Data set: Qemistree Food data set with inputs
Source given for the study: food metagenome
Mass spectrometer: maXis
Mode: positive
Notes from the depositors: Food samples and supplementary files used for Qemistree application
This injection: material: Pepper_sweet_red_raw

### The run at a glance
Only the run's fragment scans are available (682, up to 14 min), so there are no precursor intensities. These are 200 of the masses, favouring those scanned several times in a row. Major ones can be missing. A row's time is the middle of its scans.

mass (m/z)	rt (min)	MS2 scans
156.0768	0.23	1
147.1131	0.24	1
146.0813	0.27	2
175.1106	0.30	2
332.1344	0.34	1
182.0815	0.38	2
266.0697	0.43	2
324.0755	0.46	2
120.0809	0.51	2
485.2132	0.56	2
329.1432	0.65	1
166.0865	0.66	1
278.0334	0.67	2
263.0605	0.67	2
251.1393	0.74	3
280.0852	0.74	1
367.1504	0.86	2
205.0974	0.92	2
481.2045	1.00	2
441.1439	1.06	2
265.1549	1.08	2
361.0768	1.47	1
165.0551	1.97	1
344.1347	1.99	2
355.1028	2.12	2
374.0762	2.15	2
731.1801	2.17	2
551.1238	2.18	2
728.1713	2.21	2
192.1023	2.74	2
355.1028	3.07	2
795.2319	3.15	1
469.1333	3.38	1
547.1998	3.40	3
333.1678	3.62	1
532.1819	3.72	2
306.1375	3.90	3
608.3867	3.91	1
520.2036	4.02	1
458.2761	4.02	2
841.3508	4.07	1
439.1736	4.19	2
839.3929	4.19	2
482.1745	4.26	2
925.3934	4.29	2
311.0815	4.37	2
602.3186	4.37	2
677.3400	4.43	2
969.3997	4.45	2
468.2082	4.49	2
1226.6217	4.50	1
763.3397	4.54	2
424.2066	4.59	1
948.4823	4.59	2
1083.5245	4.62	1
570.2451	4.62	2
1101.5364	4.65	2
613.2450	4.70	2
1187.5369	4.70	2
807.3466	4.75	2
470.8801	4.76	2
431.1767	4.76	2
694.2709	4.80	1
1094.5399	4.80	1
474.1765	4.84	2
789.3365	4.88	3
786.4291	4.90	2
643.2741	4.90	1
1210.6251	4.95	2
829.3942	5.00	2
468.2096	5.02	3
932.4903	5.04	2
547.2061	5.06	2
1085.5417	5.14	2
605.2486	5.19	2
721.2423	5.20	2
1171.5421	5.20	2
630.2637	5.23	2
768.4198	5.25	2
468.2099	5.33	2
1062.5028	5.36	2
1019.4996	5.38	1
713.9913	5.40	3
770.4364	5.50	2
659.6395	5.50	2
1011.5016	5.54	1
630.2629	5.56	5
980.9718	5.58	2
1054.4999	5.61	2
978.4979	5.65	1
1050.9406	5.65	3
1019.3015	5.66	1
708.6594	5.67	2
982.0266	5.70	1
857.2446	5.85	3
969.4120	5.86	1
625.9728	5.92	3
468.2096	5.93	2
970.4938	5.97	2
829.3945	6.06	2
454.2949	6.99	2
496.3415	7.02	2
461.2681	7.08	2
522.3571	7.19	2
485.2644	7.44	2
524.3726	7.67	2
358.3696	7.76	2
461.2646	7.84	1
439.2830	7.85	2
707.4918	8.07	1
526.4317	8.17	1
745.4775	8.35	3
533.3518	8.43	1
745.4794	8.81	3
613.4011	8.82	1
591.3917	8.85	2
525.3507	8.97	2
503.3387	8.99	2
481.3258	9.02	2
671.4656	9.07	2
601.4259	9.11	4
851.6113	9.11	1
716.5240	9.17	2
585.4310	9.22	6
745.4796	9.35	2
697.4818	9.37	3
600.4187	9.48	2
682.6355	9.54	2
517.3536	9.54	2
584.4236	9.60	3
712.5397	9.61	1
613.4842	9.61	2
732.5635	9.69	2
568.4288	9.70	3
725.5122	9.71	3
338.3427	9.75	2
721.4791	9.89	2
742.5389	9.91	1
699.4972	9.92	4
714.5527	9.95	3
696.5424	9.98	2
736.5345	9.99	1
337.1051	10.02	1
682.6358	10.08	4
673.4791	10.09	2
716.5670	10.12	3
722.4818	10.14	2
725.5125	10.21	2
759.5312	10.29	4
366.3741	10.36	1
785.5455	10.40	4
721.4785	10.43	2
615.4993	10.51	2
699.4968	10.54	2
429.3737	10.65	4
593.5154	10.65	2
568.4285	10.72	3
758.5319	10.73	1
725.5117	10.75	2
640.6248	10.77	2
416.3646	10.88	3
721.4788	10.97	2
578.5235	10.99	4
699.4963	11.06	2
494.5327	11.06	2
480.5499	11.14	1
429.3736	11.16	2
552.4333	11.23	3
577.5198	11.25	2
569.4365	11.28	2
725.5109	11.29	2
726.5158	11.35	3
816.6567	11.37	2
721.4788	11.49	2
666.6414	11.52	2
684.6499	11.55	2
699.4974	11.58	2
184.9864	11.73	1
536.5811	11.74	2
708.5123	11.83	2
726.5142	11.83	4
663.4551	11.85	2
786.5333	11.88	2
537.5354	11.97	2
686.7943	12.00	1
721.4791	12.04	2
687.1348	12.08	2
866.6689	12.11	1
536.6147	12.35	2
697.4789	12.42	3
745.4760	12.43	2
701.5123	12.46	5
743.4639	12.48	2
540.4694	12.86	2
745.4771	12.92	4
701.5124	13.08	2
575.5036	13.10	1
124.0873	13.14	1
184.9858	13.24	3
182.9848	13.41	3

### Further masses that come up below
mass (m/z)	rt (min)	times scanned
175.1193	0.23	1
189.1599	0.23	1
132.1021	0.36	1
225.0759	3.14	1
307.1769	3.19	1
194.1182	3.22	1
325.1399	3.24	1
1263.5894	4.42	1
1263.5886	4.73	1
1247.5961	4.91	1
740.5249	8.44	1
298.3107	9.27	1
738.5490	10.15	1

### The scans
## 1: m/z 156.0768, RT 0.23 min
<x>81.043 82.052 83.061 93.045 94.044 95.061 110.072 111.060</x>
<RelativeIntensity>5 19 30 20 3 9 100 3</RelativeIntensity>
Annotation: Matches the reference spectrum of histidine. Formula C6H9N3O2, ion [M+H]+, structure C(=O)(O)C(N)Cc1c[nH]cn1.
Peak formulas, by exact mass: m/z 83.061 C4H7N2+ from *Cc1c[nH]cn1 | m/z 93.045 C5H5N2+ loss of CH5NO2 | m/z 95.061 C5H7N2+ loss of CH3NO2 | m/z 110.072 C5H8N3+ histidine immonium

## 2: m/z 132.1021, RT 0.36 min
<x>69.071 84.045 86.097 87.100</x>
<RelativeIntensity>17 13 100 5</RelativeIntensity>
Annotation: [M+H]+ of C6H13NO2; a weak lead is Leucine, CC(C)CC(N)C(=O)O or something close to it. Likely class: Carboxylic acids and derivatives.
Peak formulas, by exact mass: m/z 69.071 C5H9+ loss of CH5NO2 | m/z 84.045 C4H6NO+ | m/z 86.097 C5H12N+ loss of CH2O2

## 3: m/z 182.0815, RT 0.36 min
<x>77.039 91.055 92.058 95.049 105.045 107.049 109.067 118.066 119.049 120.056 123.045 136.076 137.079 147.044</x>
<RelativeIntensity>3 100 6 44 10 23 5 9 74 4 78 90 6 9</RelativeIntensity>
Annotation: [M+H]+ of Tyrosine (C9H11NO3); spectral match. NC(Cc1ccc(O)cc1)C(=O)O No standard was run, so an isomer is possible.
Peak formulas, by exact mass: m/z 77.039 C6H5+ phenyl | m/z 91.055 C7H7+ benzyl/tropylium | m/z 95.049 C6H7O+ from *c1ccc(O)cc1 | m/z 107.049 C7H7O+ hydroxybenzyl | m/z 118.066 C8H8N+ loss of CH2O2 + H2O | m/z 119.049 C8H7O+ loss of CH5NO2 | m/z 123.045 C7H7O2+ loss of C2H5NO | m/z 136.076 C8H10NO+ tyrosine immonium | m/z 147.044 C9H7O2+ loss of H2O + NH3

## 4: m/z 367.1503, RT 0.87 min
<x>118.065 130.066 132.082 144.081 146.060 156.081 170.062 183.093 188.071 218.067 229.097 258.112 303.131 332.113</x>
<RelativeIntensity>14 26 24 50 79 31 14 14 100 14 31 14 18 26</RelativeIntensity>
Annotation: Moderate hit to 1-beta-D-Glucopyranosyl-L-tryptophan, NC(Cc1cn(C2OC(CO)C(O)C(O)C2O)c2ccccc12)C(=O)O; C17H22N2O7 as [M+H]+. The formula is firmer than the structure.
Peak formulas, by exact mass: m/z 118.065 C8H8N+ | m/z 132.082 C9H10N+ | m/z 144.081 C10H10N+ | m/z 146.060 C9H8NO+ | m/z 156.081 C11H10N+ | m/z 183.093 C12H11N2+ | m/z 188.071 C11H10NO2+ | m/z 218.067 C8H12NO6+ | m/z 229.097 C13H13N2O2+ | m/z 258.112 C15H16NO3+ | m/z 303.131 C13H21NO7+• | m/z 332.113 C17H18NO6+ loss of H2O + NH3

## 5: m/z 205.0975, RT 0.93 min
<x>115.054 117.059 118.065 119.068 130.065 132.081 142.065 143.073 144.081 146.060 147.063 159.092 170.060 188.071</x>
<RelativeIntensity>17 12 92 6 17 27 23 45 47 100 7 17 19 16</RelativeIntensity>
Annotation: Neutral formula C11H12N2O2 ([M+H]+); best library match Tryptophan, SMILES NC(Cc1c[nH]c2ccccc12)C(=O)O. Isomers are not excluded.
Peak formulas, by exact mass: m/z 115.054 C9H7+ loss of C2H6N2O2 | m/z 118.065 C8H8N+ from *c1c[nH]c2ccccc12 | m/z 130.065 C9H8N+ indolylmethyl (quinolinium) | m/z 132.081 C9H10N+ from *Cc1c[nH]c2ccccc12 | m/z 142.065 C10H8N+ loss of CH5NO2 | m/z 143.073 C10H9N+• | m/z 144.081 C10H10N+ loss of CH3NO2 | m/z 146.060 C9H8NO+ loss of C2H5NO | m/z 159.092 C10H11N2+ tryptophan immonium | m/z 170.060 C11H8NO+ loss of H2O + NH3 | m/z 188.071 C11H10NO2+ loss of NH3

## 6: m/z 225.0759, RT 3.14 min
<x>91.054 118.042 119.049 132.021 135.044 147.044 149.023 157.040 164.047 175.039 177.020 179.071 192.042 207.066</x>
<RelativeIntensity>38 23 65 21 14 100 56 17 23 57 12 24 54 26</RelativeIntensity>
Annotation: [M+H]+ of Sinapic acid (C11H12O5); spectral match. COc1cc(C=CC(=O)O)cc(OC)c1O Regioisomers cannot be ruled out by MS2. Compound class: Cinnamic acids and derivatives.
Peak formulas, by exact mass: m/z 91.054 C7H7+ benzyl/tropylium | m/z 118.042 C8H6O+• | m/z 119.049 C8H7O+ | m/z 135.044 C8H7O2+ loss of C3H6O3 | m/z 147.044 C9H7O2+ coumaroyl acylium | m/z 149.023 C8H5O3+ loss of C3H8O2 | m/z 164.047 C9H8O3+• | m/z 175.039 C10H7O3+ | m/z 179.071 C10H11O3+ loss of CH2O2 | m/z 192.042 C10H8O4+• | m/z 207.066 C11H11O4+ loss of H2O

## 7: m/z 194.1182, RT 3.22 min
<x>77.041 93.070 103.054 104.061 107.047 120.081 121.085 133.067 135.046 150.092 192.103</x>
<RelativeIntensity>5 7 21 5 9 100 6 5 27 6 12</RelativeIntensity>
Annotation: Tentatively Ethyl L-phenylalanate, CCOC(=O)C(N)Cc1ccccc1 (C11H15NO2, [M+H]+).
Candidates for C11H15NO2 [M+H]+, with the chance of each: 0.62 Ethyl L-phenylalanate, CCOC(=O)C(N)Cc1ccccc1 | 0.38 none of these
Peak formulas, by exact mass: m/z 93.070 C7H9+ | m/z 103.054 C8H7+ loss of C3H9NO2 | m/z 120.081 C8H10N+ loss of C3H6O2 | m/z 150.092 C9H12NO+ loss of C2H4O

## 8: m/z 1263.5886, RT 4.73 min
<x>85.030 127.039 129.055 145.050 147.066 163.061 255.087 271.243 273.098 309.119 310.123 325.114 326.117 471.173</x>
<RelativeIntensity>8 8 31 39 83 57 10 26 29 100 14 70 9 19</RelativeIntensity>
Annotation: [M+H]+ of C56H94O31; a weak lead is C=CC(C)(CCC=C(C)CCC=C(C)CCC=C(C)COC1OC(COC2OC(C)C(O)C(O)C2O)C(O)C(O)C1OC1OC(CO)C(O)C(O)C1O)OC1OC(CO)C(OC2OC(CO)C(O)C(O)C2O)C(O)C1OC1OC(CO)C(O)C(O)C1O or something close to it.
Peak formulas, by exact mass: m/z 127.039 C6H7O3+ | m/z 129.055 C6H9O3+ | m/z 145.050 C6H9O4+ | m/z 147.066 C6H11O4+ | m/z 163.061 C6H11O5+ | m/z 255.087 C12H15O6+ | m/z 271.243 C20H31+ | m/z 273.098 C12H17O7+ | m/z 309.119 C12H21O9+ | m/z 325.114 C12H21O10+ | m/z 471.173 C18H31O14+

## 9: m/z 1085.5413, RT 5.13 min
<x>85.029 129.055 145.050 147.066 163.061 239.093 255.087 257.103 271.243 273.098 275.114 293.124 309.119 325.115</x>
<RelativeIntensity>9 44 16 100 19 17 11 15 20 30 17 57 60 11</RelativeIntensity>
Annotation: C50H84O25, seen as [M+H]+. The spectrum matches Capsianoside ii, C=CC(C)(CCC=C(C)CCC=C(C)CCC=C(C)COC1OC(C)C(O)C(OC2OC(COC3OC(C)C(O)C(O)C3O)C(O)C(O)C2O)C1O)OC1OC(CO)C(O)C(O)C1OC1OC(CO)C(O)C(O)C1O (MSI level 2). Isomers are not excluded.
Peak formulas, by exact mass: m/z 85.029 C4H5O2+ | m/z 129.055 C6H9O3+ | m/z 145.050 C6H9O4+ | m/z 147.066 C6H11O4+ | m/z 163.061 C6H11O5+ | m/z 239.093 C12H15O5+ | m/z 255.087 C12H15O6+ | m/z 257.103 C12H17O6+ | m/z 271.243 C20H31+ | m/z 273.098 C12H17O7+ | m/z 275.114 C12H19O7+ | m/z 293.124 C12H21O8+ | m/z 309.119 C12H21O9+ | m/z 325.115 C12H21O10+

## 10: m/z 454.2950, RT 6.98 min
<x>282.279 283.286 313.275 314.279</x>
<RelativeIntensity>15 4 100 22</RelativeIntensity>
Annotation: LPE 16:0, C21H44NO7P, [M+H]+; lysophosphatidylethanolamine by its class-specific fragments. Branching and the place of the chain on the backbone are not determined.
Peak formulas, by exact mass: m/z 282.279 C18H36NO+ | m/z 313.275 C19H37O3+

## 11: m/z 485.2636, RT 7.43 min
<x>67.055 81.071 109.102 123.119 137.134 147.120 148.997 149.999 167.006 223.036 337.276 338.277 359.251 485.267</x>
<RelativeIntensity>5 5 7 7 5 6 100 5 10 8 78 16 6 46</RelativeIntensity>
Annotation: [M+Na]+ of C23H43O7P; a weak lead is CCCCCC=CCC=CCCCCCCCC(=O)OCC(O)COP(=O)(O)OCC or something close to it. Likely class: Glycerophospholipids.
Candidates for C23H43O7P [M+Na]+, with the chance of each: 0.35 CCCCCC=CCC=CCCCCCCCC(=O)OCC(O)COP(=O)(O)OCC | 0.07 CCCCCC=CCC=CCCCCCCCC(=O)OCC(O)COP(=O)(OC)OC (in silico) | 0.58 none of these
Peak formulas, by exact mass: m/z 81.071 C6H9+ | m/z 109.102 C8H13+ | m/z 148.997 C2H7NaO4P+ | m/z 337.276 C21H37O3+ | m/z 485.267 C23H43NaO7P+ precursor

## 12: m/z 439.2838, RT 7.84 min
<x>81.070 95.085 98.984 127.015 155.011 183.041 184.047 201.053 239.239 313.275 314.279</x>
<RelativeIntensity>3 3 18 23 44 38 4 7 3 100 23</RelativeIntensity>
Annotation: [M+H]+ of C21H43O7P; a weak lead is CCCCCCCCCCCCCCCC(=O)OCC(O)COP(=O)(O)OCC or something close to it. Likely class: Glycerophospholipids.
Peak formulas, by exact mass: m/z 98.984 H4O4P+ | m/z 127.015 C2H8O4P+ | m/z 155.011 C3H8O5P+ | m/z 183.041 C5H12O5P+ | m/z 201.053 C5H14O6P+ | m/z 313.275 C19H37O3+

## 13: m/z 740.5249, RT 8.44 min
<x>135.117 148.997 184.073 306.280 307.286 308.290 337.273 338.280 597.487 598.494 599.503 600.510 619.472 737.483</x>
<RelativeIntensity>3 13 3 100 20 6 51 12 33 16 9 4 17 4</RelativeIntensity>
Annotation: Likely LNAPE 18:2/N-18:2, CCCCCC=CCC=CCCCCCCCC(=O)NCCOP(=O)(O)OCC(O)COC(=O)CCCCCCCC=CCC=CCCCCC or a close isomer (C41H74NO8P, [M+H]+). Likely class: Glycerophospholipids.
Candidates for C41H74NO8P [M+H]+, with the chance of each: 0.35 LNAPE 18:2/N-18:2, CCCCCC=CCC=CCCCCCCCC(=O)NCCOP(=O)(O)OCC(O)COC(=O)CCCCCCCC=CCC=CCCCCC | 0.65 none of these
Peak formulas, by exact mass: m/z 306.280 C20H36NO+ | m/z 337.273 C21H37O3+ | m/z 598.494 C39H66O4+• | m/z 599.503 C39H67O4+ | m/z 619.472 C34H68O7P+

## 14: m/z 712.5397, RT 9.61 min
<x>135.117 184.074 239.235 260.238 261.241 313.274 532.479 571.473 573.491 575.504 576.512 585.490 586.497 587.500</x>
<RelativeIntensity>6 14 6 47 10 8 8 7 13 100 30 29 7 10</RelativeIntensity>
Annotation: Tentatively the lipid HexCer 34:3;O3 (C40H73NO9, [M+H]+).
Peak formulas, by exact mass: m/z 135.117 C10H15+ | m/z 260.238 C18H30N+ | m/z 313.274 C19H37O3+ | m/z 571.473 C37H63O4+ | m/z 573.491 C37H65O4+ | m/z 575.504 C37H67O4+ | m/z 576.512 C37H68O4+• | m/z 585.490 C38H65O4+

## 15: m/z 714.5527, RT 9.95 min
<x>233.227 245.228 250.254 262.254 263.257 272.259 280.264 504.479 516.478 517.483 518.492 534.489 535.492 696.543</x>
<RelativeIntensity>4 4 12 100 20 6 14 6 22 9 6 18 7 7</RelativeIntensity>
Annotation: Tentatively the lipid HexCer 34:2;O3 (C40H75NO9, [M+H]+).
Peak formulas, by exact mass: m/z 233.227 C17H29+ | m/z 250.254 C17H32N+ | m/z 262.254 C18H32N+ | m/z 272.259 C16H34NO2+ | m/z 280.264 C18H34NO+ | m/z 504.479 C33H62NO2+ | m/z 516.478 C34H62NO2+ | m/z 518.492 C34H64NO2+ | m/z 534.489 C34H64NO3+ | m/z 696.543 C40H74NO8+ loss of H2O

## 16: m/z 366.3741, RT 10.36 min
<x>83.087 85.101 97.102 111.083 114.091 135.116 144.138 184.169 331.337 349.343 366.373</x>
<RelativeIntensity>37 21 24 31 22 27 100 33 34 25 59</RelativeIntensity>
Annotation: Probably FA 24:1 amide, C24H47NO, as [M+H]+.
Peak formulas, by exact mass: m/z 85.101 C6H13+ | m/z 97.102 C7H13+ | m/z 114.091 C6H12NO+ | m/z 144.138 C8H18NO+ | m/z 331.337 C24H43+ loss of H2O + NH3 | m/z 366.373 C24H48NO+ precursor

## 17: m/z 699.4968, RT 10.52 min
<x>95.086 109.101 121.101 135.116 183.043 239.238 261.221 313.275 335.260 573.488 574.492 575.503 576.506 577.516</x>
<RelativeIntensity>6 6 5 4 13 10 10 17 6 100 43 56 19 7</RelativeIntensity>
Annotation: [M+H]+ of C39H71O8P: CCC=CCC=CCC=CCCCCCCCC(=O)OC(COC(=O)CCCCCCCCCCCCCCC)COP(=O)(O)OCC, or an isomer much like it. Likely class: Glycerophospholipids.
Candidates for C39H71O8P [M+H]+, with the chance of each: 0.33 CCC=CCC=CCC=CCCCCCCCC(=O)OC(COC(=O)CCCCCCCCCCCCCCC)COP(=O)(O)OCC | 0.67 none of these
Peak formulas, by exact mass: m/z 95.086 C7H11+ | m/z 109.101 C8H13+ | m/z 121.101 C9H13+ | m/z 135.116 C10H15+ | m/z 183.043 C5H12O5P+ | m/z 239.238 C16H31O+ | m/z 261.221 C18H29O+ | m/z 313.275 C19H37O3+ | m/z 335.260 C21H35O3+ | m/z 573.488 C37H65O4+ | m/z 575.503 C37H67O4+

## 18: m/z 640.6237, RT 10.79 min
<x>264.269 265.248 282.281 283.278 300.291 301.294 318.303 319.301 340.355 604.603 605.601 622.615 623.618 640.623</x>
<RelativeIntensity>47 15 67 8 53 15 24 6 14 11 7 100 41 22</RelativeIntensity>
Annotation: Probably Cer 40:0;O3, C40H81NO4, as [M+H]+.
Peak formulas, by exact mass: m/z 264.269 C18H34N+ | m/z 282.281 C18H36NO+ | m/z 300.291 C18H38NO2+ | m/z 319.301 C22H39O+ | m/z 604.603 C40H78NO2+ loss of 2 H2O | m/z 622.615 C40H80NO3+ loss of H2O | m/z 640.623 C40H82NO4+ precursor

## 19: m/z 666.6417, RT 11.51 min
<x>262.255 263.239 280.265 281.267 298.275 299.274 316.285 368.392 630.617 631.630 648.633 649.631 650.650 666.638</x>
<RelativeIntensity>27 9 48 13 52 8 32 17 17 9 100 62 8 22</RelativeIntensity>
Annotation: Tentatively the lipid Cer 42:1;O3 (C42H83NO4, [M+H]+).

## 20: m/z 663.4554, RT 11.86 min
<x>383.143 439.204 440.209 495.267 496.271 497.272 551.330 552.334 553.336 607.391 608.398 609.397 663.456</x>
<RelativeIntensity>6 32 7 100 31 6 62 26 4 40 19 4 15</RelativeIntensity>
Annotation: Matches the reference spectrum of Tris(2,4-di-tert-butylphenyl)phosphate. Formula C42H63O4P, ion [M+H]+, structure CC(C)(C)c1ccc(OP(=O)(Oc2ccc(C(C)(C)C)cc2C(C)(C)C)Oc2ccc(C(C)(C)C)cc2C(C)(C)C)c(C(C)(C)C)c1. Class: Organic phosphoric acids and derivatives.
Peak formulas, by exact mass: m/z 439.204 C26H32O4P+ | m/z 495.267 C30H40O4P+ | m/z 551.330 C34H48O4P+ | m/z 607.391 C38H56O4P+ loss of C4H8 | m/z 608.398 C38H57O4P+• | m/z 663.456 C42H64O4P+ precursor

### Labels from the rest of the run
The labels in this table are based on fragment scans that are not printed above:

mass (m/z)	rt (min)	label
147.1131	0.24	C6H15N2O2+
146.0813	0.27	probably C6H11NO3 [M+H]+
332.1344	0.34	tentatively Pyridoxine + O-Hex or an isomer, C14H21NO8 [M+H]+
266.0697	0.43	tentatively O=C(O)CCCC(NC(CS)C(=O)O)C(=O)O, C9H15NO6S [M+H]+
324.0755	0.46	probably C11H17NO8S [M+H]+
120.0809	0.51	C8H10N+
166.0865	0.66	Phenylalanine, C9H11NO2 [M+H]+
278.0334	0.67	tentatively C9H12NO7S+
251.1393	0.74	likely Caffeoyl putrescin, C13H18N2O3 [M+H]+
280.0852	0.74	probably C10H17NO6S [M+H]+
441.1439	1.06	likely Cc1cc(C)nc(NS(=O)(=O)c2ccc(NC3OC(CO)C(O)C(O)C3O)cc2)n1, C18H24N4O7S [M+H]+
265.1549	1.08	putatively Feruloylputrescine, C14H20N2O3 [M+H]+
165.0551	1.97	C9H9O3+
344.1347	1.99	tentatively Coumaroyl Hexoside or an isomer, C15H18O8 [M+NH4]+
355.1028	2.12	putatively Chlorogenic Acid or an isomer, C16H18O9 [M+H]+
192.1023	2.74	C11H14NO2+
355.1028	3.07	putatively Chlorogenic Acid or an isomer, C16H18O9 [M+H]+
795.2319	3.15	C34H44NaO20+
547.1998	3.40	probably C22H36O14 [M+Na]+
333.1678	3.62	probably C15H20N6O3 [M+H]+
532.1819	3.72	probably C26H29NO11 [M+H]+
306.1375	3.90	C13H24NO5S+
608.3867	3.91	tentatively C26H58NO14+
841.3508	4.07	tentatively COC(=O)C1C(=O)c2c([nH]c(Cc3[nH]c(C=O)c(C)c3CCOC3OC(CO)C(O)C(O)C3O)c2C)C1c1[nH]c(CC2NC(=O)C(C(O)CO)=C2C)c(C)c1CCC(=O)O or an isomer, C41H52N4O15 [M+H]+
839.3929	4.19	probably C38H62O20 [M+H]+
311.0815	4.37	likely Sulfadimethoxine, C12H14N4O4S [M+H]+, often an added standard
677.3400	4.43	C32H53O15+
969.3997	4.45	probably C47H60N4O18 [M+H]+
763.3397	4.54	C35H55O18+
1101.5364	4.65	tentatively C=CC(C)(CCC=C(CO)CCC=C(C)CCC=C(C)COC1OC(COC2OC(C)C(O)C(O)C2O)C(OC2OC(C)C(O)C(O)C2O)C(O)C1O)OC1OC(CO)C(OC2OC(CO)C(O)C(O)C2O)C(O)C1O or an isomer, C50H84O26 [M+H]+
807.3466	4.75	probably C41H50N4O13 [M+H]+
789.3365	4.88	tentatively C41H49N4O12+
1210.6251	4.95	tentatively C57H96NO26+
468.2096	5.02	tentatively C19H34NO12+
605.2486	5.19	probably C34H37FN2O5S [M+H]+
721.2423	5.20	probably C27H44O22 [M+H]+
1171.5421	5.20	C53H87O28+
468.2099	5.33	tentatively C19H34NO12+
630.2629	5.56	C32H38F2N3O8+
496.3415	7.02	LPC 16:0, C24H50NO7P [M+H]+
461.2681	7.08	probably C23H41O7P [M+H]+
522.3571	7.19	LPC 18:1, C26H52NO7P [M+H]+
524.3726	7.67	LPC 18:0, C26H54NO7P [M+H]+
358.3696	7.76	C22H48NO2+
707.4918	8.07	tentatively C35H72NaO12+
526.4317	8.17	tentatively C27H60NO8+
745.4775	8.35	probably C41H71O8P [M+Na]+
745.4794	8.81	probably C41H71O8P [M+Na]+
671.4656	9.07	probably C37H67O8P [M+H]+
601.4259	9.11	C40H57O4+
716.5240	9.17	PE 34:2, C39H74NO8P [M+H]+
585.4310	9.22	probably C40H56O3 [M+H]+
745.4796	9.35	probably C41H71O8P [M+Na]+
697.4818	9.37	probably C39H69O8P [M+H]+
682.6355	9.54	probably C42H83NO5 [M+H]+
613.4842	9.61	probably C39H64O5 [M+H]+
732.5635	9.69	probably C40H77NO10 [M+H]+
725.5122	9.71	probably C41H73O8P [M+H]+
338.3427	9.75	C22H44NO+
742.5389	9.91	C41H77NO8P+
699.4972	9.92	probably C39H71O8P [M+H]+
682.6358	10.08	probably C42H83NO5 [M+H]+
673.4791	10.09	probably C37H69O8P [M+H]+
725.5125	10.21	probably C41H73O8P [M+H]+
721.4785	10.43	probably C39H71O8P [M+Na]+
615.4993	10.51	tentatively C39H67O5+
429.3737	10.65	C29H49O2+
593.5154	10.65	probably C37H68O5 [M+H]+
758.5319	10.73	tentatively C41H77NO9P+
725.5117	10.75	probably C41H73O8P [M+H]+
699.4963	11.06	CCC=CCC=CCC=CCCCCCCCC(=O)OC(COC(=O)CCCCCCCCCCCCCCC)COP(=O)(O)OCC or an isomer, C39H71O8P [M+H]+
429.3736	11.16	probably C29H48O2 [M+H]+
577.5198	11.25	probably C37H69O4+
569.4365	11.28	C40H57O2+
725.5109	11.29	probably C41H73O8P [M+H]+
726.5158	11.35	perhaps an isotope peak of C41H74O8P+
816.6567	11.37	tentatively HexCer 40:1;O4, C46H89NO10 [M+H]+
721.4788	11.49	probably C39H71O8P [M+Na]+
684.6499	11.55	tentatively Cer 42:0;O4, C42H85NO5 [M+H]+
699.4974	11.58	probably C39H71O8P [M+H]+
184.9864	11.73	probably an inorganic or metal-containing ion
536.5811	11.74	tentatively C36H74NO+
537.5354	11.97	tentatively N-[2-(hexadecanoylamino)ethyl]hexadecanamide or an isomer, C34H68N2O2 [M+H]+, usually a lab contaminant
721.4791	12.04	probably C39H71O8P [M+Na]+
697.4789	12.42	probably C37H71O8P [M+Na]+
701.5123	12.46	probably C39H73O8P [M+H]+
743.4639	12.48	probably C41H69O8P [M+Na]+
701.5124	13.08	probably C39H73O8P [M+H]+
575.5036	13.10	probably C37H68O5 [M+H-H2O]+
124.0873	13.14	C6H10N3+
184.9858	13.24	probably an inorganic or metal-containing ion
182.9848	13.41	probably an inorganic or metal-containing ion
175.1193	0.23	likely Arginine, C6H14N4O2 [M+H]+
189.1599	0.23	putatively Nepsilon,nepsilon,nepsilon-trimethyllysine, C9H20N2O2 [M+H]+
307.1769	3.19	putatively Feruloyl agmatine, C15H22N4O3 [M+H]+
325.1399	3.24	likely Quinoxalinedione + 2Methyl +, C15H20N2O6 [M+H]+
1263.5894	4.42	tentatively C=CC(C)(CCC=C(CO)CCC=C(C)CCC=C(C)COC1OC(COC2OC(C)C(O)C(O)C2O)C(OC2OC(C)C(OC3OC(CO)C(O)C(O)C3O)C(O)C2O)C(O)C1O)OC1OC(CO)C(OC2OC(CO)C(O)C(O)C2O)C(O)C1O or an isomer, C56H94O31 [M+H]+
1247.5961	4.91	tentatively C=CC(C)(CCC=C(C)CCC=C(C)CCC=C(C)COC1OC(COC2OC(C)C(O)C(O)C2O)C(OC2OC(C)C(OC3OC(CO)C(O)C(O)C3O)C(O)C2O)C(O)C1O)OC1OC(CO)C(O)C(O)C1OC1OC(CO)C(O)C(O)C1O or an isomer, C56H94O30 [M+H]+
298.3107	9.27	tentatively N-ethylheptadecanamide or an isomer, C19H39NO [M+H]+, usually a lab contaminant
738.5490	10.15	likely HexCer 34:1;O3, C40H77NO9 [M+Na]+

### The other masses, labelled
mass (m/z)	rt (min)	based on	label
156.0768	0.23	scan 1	putatively histidine, C6H9N3O2 [M+H]+
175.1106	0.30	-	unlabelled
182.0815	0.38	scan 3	putatively Tyrosine, C9H11NO3 [M+H]+
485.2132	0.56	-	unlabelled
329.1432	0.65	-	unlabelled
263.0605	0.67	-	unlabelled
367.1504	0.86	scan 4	tentatively 1-beta-D-Glucopyranosyl-L-tryptophan or an isomer, C17H22N2O7 [M+H]+
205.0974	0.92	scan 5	putatively Tryptophan, C11H12N2O2 [M+H]+
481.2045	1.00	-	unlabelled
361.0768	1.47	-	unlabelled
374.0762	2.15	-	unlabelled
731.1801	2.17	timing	probably [2M+Na]+ of the molecule that gives 355.1028 (putatively Chlorogenic Acid or an isomer)
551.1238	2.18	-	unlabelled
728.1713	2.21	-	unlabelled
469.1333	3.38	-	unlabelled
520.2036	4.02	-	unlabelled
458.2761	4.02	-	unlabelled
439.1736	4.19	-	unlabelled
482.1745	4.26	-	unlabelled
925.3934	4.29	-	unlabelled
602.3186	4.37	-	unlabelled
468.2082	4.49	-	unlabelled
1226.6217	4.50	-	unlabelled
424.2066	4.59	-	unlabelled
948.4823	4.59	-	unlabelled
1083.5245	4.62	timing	probably [M+H-H2O]+ of the molecule that gives 1101.5364 (C50H84O26)
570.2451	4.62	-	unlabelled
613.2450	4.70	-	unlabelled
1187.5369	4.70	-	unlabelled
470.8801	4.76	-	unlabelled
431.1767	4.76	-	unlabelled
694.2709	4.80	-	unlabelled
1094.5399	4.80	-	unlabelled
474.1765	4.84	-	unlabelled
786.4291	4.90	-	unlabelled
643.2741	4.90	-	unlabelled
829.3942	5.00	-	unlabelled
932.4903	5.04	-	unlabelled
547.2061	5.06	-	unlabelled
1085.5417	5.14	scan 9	putatively Capsianoside ii or an isomer, C50H84O25 [M+H]+
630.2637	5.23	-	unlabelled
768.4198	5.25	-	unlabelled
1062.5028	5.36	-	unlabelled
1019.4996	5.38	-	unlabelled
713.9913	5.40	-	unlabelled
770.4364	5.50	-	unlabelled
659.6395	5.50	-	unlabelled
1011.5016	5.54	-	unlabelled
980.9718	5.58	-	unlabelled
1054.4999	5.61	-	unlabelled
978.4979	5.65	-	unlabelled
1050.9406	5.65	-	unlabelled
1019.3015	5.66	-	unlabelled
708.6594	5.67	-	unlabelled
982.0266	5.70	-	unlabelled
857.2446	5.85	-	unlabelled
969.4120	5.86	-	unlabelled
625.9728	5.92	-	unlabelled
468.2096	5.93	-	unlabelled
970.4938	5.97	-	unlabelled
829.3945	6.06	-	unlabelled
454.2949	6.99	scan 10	LPE 16:0, C21H44NO7P [M+H]+
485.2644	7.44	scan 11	tentatively CCCCCC=CCC=CCCCCCCCC(=O)OCC(O)COP(=O)(O)OCC or an isomer, C23H43O7P [M+Na]+
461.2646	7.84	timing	probably [M+Na]+ of the molecule that gives 439.2830 (tentatively CCCCCCCCCCCCCCCC(=O)OCC(O)COP(=O)(O)OCC or an isomer)
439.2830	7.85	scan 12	tentatively CCCCCCCCCCCCCCCC(=O)OCC(O)COP(=O)(O)OCC or an isomer, C21H43O7P [M+H]+
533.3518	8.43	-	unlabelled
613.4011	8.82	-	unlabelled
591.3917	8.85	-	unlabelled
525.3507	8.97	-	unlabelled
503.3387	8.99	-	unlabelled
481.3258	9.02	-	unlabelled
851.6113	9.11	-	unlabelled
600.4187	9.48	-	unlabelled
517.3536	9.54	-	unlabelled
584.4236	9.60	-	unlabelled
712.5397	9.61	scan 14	tentatively HexCer 34:3;O3, C40H73NO9 [M+H]+
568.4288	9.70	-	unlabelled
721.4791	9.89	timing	probably [M+Na]+ of the molecule that gives 699.4972 (C39H71O8P)
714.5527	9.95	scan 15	tentatively HexCer 34:2;O3, C40H75NO9 [M+H]+
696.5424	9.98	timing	probably [M+H-H2O]+ of the molecule that gives 714.5527 (tentatively HexCer 34:2;O3)
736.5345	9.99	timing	probably [M+Na]+ of the molecule that gives 714.5527 (tentatively HexCer 34:2;O3)
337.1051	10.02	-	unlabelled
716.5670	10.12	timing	probably [M+H]+ of the molecule that gives 738.5490 (likely HexCer 34:1;O3)
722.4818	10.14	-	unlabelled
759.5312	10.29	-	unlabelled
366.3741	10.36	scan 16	likely FA 24:1 amide, C24H47NO [M+H]+
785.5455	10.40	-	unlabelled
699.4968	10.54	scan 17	CCC=CCC=CCC=CCCCCCCCC(=O)OC(COC(=O)CCCCCCCCCCCCCCC)COP(=O)(O)OCC or an isomer, C39H71O8P [M+H]+
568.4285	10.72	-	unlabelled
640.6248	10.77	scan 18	likely Cer 40:0;O3, C40H81NO4 [M+H]+
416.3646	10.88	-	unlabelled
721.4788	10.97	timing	probably [M+Na]+ of the molecule that gives 699.4963 (C39H71O8P)
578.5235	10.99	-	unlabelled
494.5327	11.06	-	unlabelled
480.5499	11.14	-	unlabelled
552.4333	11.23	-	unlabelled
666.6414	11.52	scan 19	tentatively Cer 42:1;O3, C42H83NO4 [M+H]+
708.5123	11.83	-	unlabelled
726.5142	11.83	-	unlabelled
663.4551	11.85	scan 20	putatively Tris(2,4-di-tert-butylphenyl)phosphate, C42H63O4P [M+H]+, usually a lab contaminant
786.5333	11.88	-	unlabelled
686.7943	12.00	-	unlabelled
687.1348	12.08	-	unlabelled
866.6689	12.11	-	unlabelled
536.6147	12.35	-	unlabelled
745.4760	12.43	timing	probably [M+2Na-H]+ of the molecule that gives 701.5123 (C39H73O8P)
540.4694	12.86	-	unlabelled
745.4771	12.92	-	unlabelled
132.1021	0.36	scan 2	tentatively Leucine or an isomer, C6H13NO2 [M+H]+
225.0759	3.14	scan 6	putatively Sinapic acid, C11H12O5 [M+H]+
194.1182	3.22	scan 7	tentatively Ethyl L-phenylalanate, C11H15NO2 [M+H]+
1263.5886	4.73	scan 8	tentatively C=CC(C)(CCC=C(C)CCC=C(C)CCC=C(C)COC1OC(COC2OC(C)C(O)C(O)C2O)C(O)C(O)C1OC1OC(CO)C(O)C(O)C1O)OC1OC(CO)C(OC2OC(CO)C(O)C(O)C2O)C(O)C1OC1OC(CO)C(O)C(O)C1O or an isomer, C56H94O31 [M+H]+
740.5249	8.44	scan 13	likely LNAPE 18:2/N-18:2 or an isomer, C41H74NO8P [M+H]+

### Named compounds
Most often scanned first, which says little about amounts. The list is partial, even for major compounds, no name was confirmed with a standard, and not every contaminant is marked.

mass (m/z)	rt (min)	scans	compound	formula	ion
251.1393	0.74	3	likely Caffeoyl putrescin	C13H18N2O3	[M+H]+
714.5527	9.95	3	tentatively HexCer 34:2;O3	C40H75NO9	[M+H]+
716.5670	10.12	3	likely HexCer 34:1;O3	C40H77NO9	probably [M+H]+
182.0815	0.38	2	putatively Tyrosine	C9H11NO3	[M+H]+
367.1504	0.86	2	tentatively 1-beta-D-Glucopyranosyl-L-tryptophan or an isomer	C17H22N2O7	[M+H]+
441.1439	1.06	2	likely Cc1cc(C)nc(NS(=O)(=O)c2ccc(NC3OC(CO)C(O)C(O)C3O)cc2)n1	C18H24N4O7S	[M+H]+
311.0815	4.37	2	likely Sulfadimethoxine, often an added standard	C12H14N4O4S	[M+H]+
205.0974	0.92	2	putatively Tryptophan	C11H12N2O2	[M+H]+
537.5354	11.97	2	tentatively N-[2-(hexadecanoylamino)ethyl]hexadecanamide or an isomer, usually a lab contaminant	C34H68N2O2	[M+H]+
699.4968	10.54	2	CCC=CCC=CCC=CCCCCCCCC(=O)OC(COC(=O)CCCCCCCCCCCCCCC)COP(=O)(O)OCC or an isomer	C39H71O8P	[M+H]+
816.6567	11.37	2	tentatively HexCer 40:1;O4	C46H89NO10	[M+H]+
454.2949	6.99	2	LPE 16:0	C21H44NO7P	[M+H]+
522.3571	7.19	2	LPC 18:1	C26H52NO7P	[M+H]+
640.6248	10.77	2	likely Cer 40:0;O3	C40H81NO4	[M+H]+
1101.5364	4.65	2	tentatively C=CC(C)(CCC=C(CO)CCC=C(C)CCC=C(C)COC1OC(COC2OC(C)C(O)C(O)C2O)C(OC2OC(C)C(O)C(O)C2O)C(O)C1O)OC1OC(CO)C(OC2OC(CO)C(O)C(O)C2O)C(O)C1O or an isomer	C50H84O26	[M+H]+
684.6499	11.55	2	tentatively Cer 42:0;O4	C42H85NO5	[M+H]+
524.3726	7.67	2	LPC 18:0	C26H54NO7P	[M+H]+
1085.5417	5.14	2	putatively Capsianoside ii or an isomer	C50H84O25	[M+H]+
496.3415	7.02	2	LPC 16:0	C24H50NO7P	[M+H]+
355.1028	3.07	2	putatively Chlorogenic Acid or an isomer	C16H18O9	[M+H]+
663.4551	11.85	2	putatively Tris(2,4-di-tert-butylphenyl)phosphate, usually a lab contaminant	C42H63O4P	[M+H]+
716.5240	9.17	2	PE 34:2	C39H74NO8P	[M+H]+
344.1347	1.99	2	tentatively Coumaroyl Hexoside or an isomer	C15H18O8	[M+NH4]+
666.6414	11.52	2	tentatively Cer 42:1;O3	C42H83NO4	[M+H]+
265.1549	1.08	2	putatively Feruloylputrescine	C14H20N2O3	[M+H]+
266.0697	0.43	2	tentatively O=C(O)CCCC(NC(CS)C(=O)O)C(=O)O	C9H15NO6S	[M+H]+
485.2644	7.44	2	tentatively CCCCCC=CCC=CCCCCCCCC(=O)OCC(O)COP(=O)(O)OCC or an isomer	C23H43O7P	[M+Na]+
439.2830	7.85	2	tentatively CCCCCCCCCCCCCCCC(=O)OCC(O)COP(=O)(O)OCC or an isomer	C21H43O7P	[M+H]+
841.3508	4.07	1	tentatively COC(=O)C1C(=O)c2c([nH]c(Cc3[nH]c(C=O)c(C)c3CCOC3OC(CO)C(O)C(O)C3O)c2C)C1c1[nH]c(CC2NC(=O)C(C(O)CO)=C2C)c(C)c1CCC(=O)O or an isomer	C41H52N4O15	[M+H]+
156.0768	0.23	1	putatively histidine	C6H9N3O2	[M+H]+
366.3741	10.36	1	likely FA 24:1 amide	C24H47NO	[M+H]+
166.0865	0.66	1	Phenylalanine	C9H11NO2	[M+H]+
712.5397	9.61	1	tentatively HexCer 34:3;O3	C40H73NO9	[M+H]+
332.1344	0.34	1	tentatively Pyridoxine + O-Hex or an isomer	C14H21NO8	[M+H]+
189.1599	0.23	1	putatively Nepsilon,nepsilon,nepsilon-trimethyllysine	C9H20N2O2	[M+H]+
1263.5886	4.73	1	tentatively C=CC(C)(CCC=C(C)CCC=C(C)CCC=C(C)COC1OC(COC2OC(C)C(O)C(O)C2O)C(O)C(O)C1OC1OC(CO)C(O)C(O)C1O)OC1OC(CO)C(OC2OC(CO)C(O)C(O)C2O)C(O)C1OC1OC(CO)C(O)C(O)C1O or an isomer	C56H94O31	[M+H]+
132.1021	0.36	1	tentatively Leucine or an isomer	C6H13NO2	[M+H]+
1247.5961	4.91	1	tentatively C=CC(C)(CCC=C(C)CCC=C(C)CCC=C(C)COC1OC(COC2OC(C)C(O)C(O)C2O)C(OC2OC(C)C(OC3OC(CO)C(O)C(O)C3O)C(O)C2O)C(O)C1O)OC1OC(CO)C(O)C(O)C1OC1OC(CO)C(O)C(O)C1O or an isomer	C56H94O30	[M+H]+
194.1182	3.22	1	tentatively Ethyl L-phenylalanate	C11H15NO2	[M+H]+
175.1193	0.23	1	likely Arginine	C6H14N4O2	[M+H]+
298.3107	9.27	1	tentatively N-ethylheptadecanamide or an isomer, usually a lab contaminant	C19H39NO	[M+H]+
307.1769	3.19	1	putatively Feruloyl agmatine	C15H22N4O3	[M+H]+
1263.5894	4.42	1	tentatively C=CC(C)(CCC=C(CO)CCC=C(C)CCC=C(C)COC1OC(COC2OC(C)C(O)C(O)C2O)C(OC2OC(C)C(OC3OC(CO)C(O)C(O)C3O)C(O)C2O)C(O)C1O)OC1OC(CO)C(OC2OC(CO)C(O)C(O)C2O)C(O)C1O or an isomer	C56H94O31	[M+H]+
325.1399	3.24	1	likely Quinoxalinedione + 2Methyl +	C15H20N2O6	[M+H]+
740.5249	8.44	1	likely LNAPE 18:2/N-18:2 or an isomer	C41H74NO8P	[M+H]+
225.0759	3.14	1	putatively Sinapic acid	C11H12O5	[M+H]+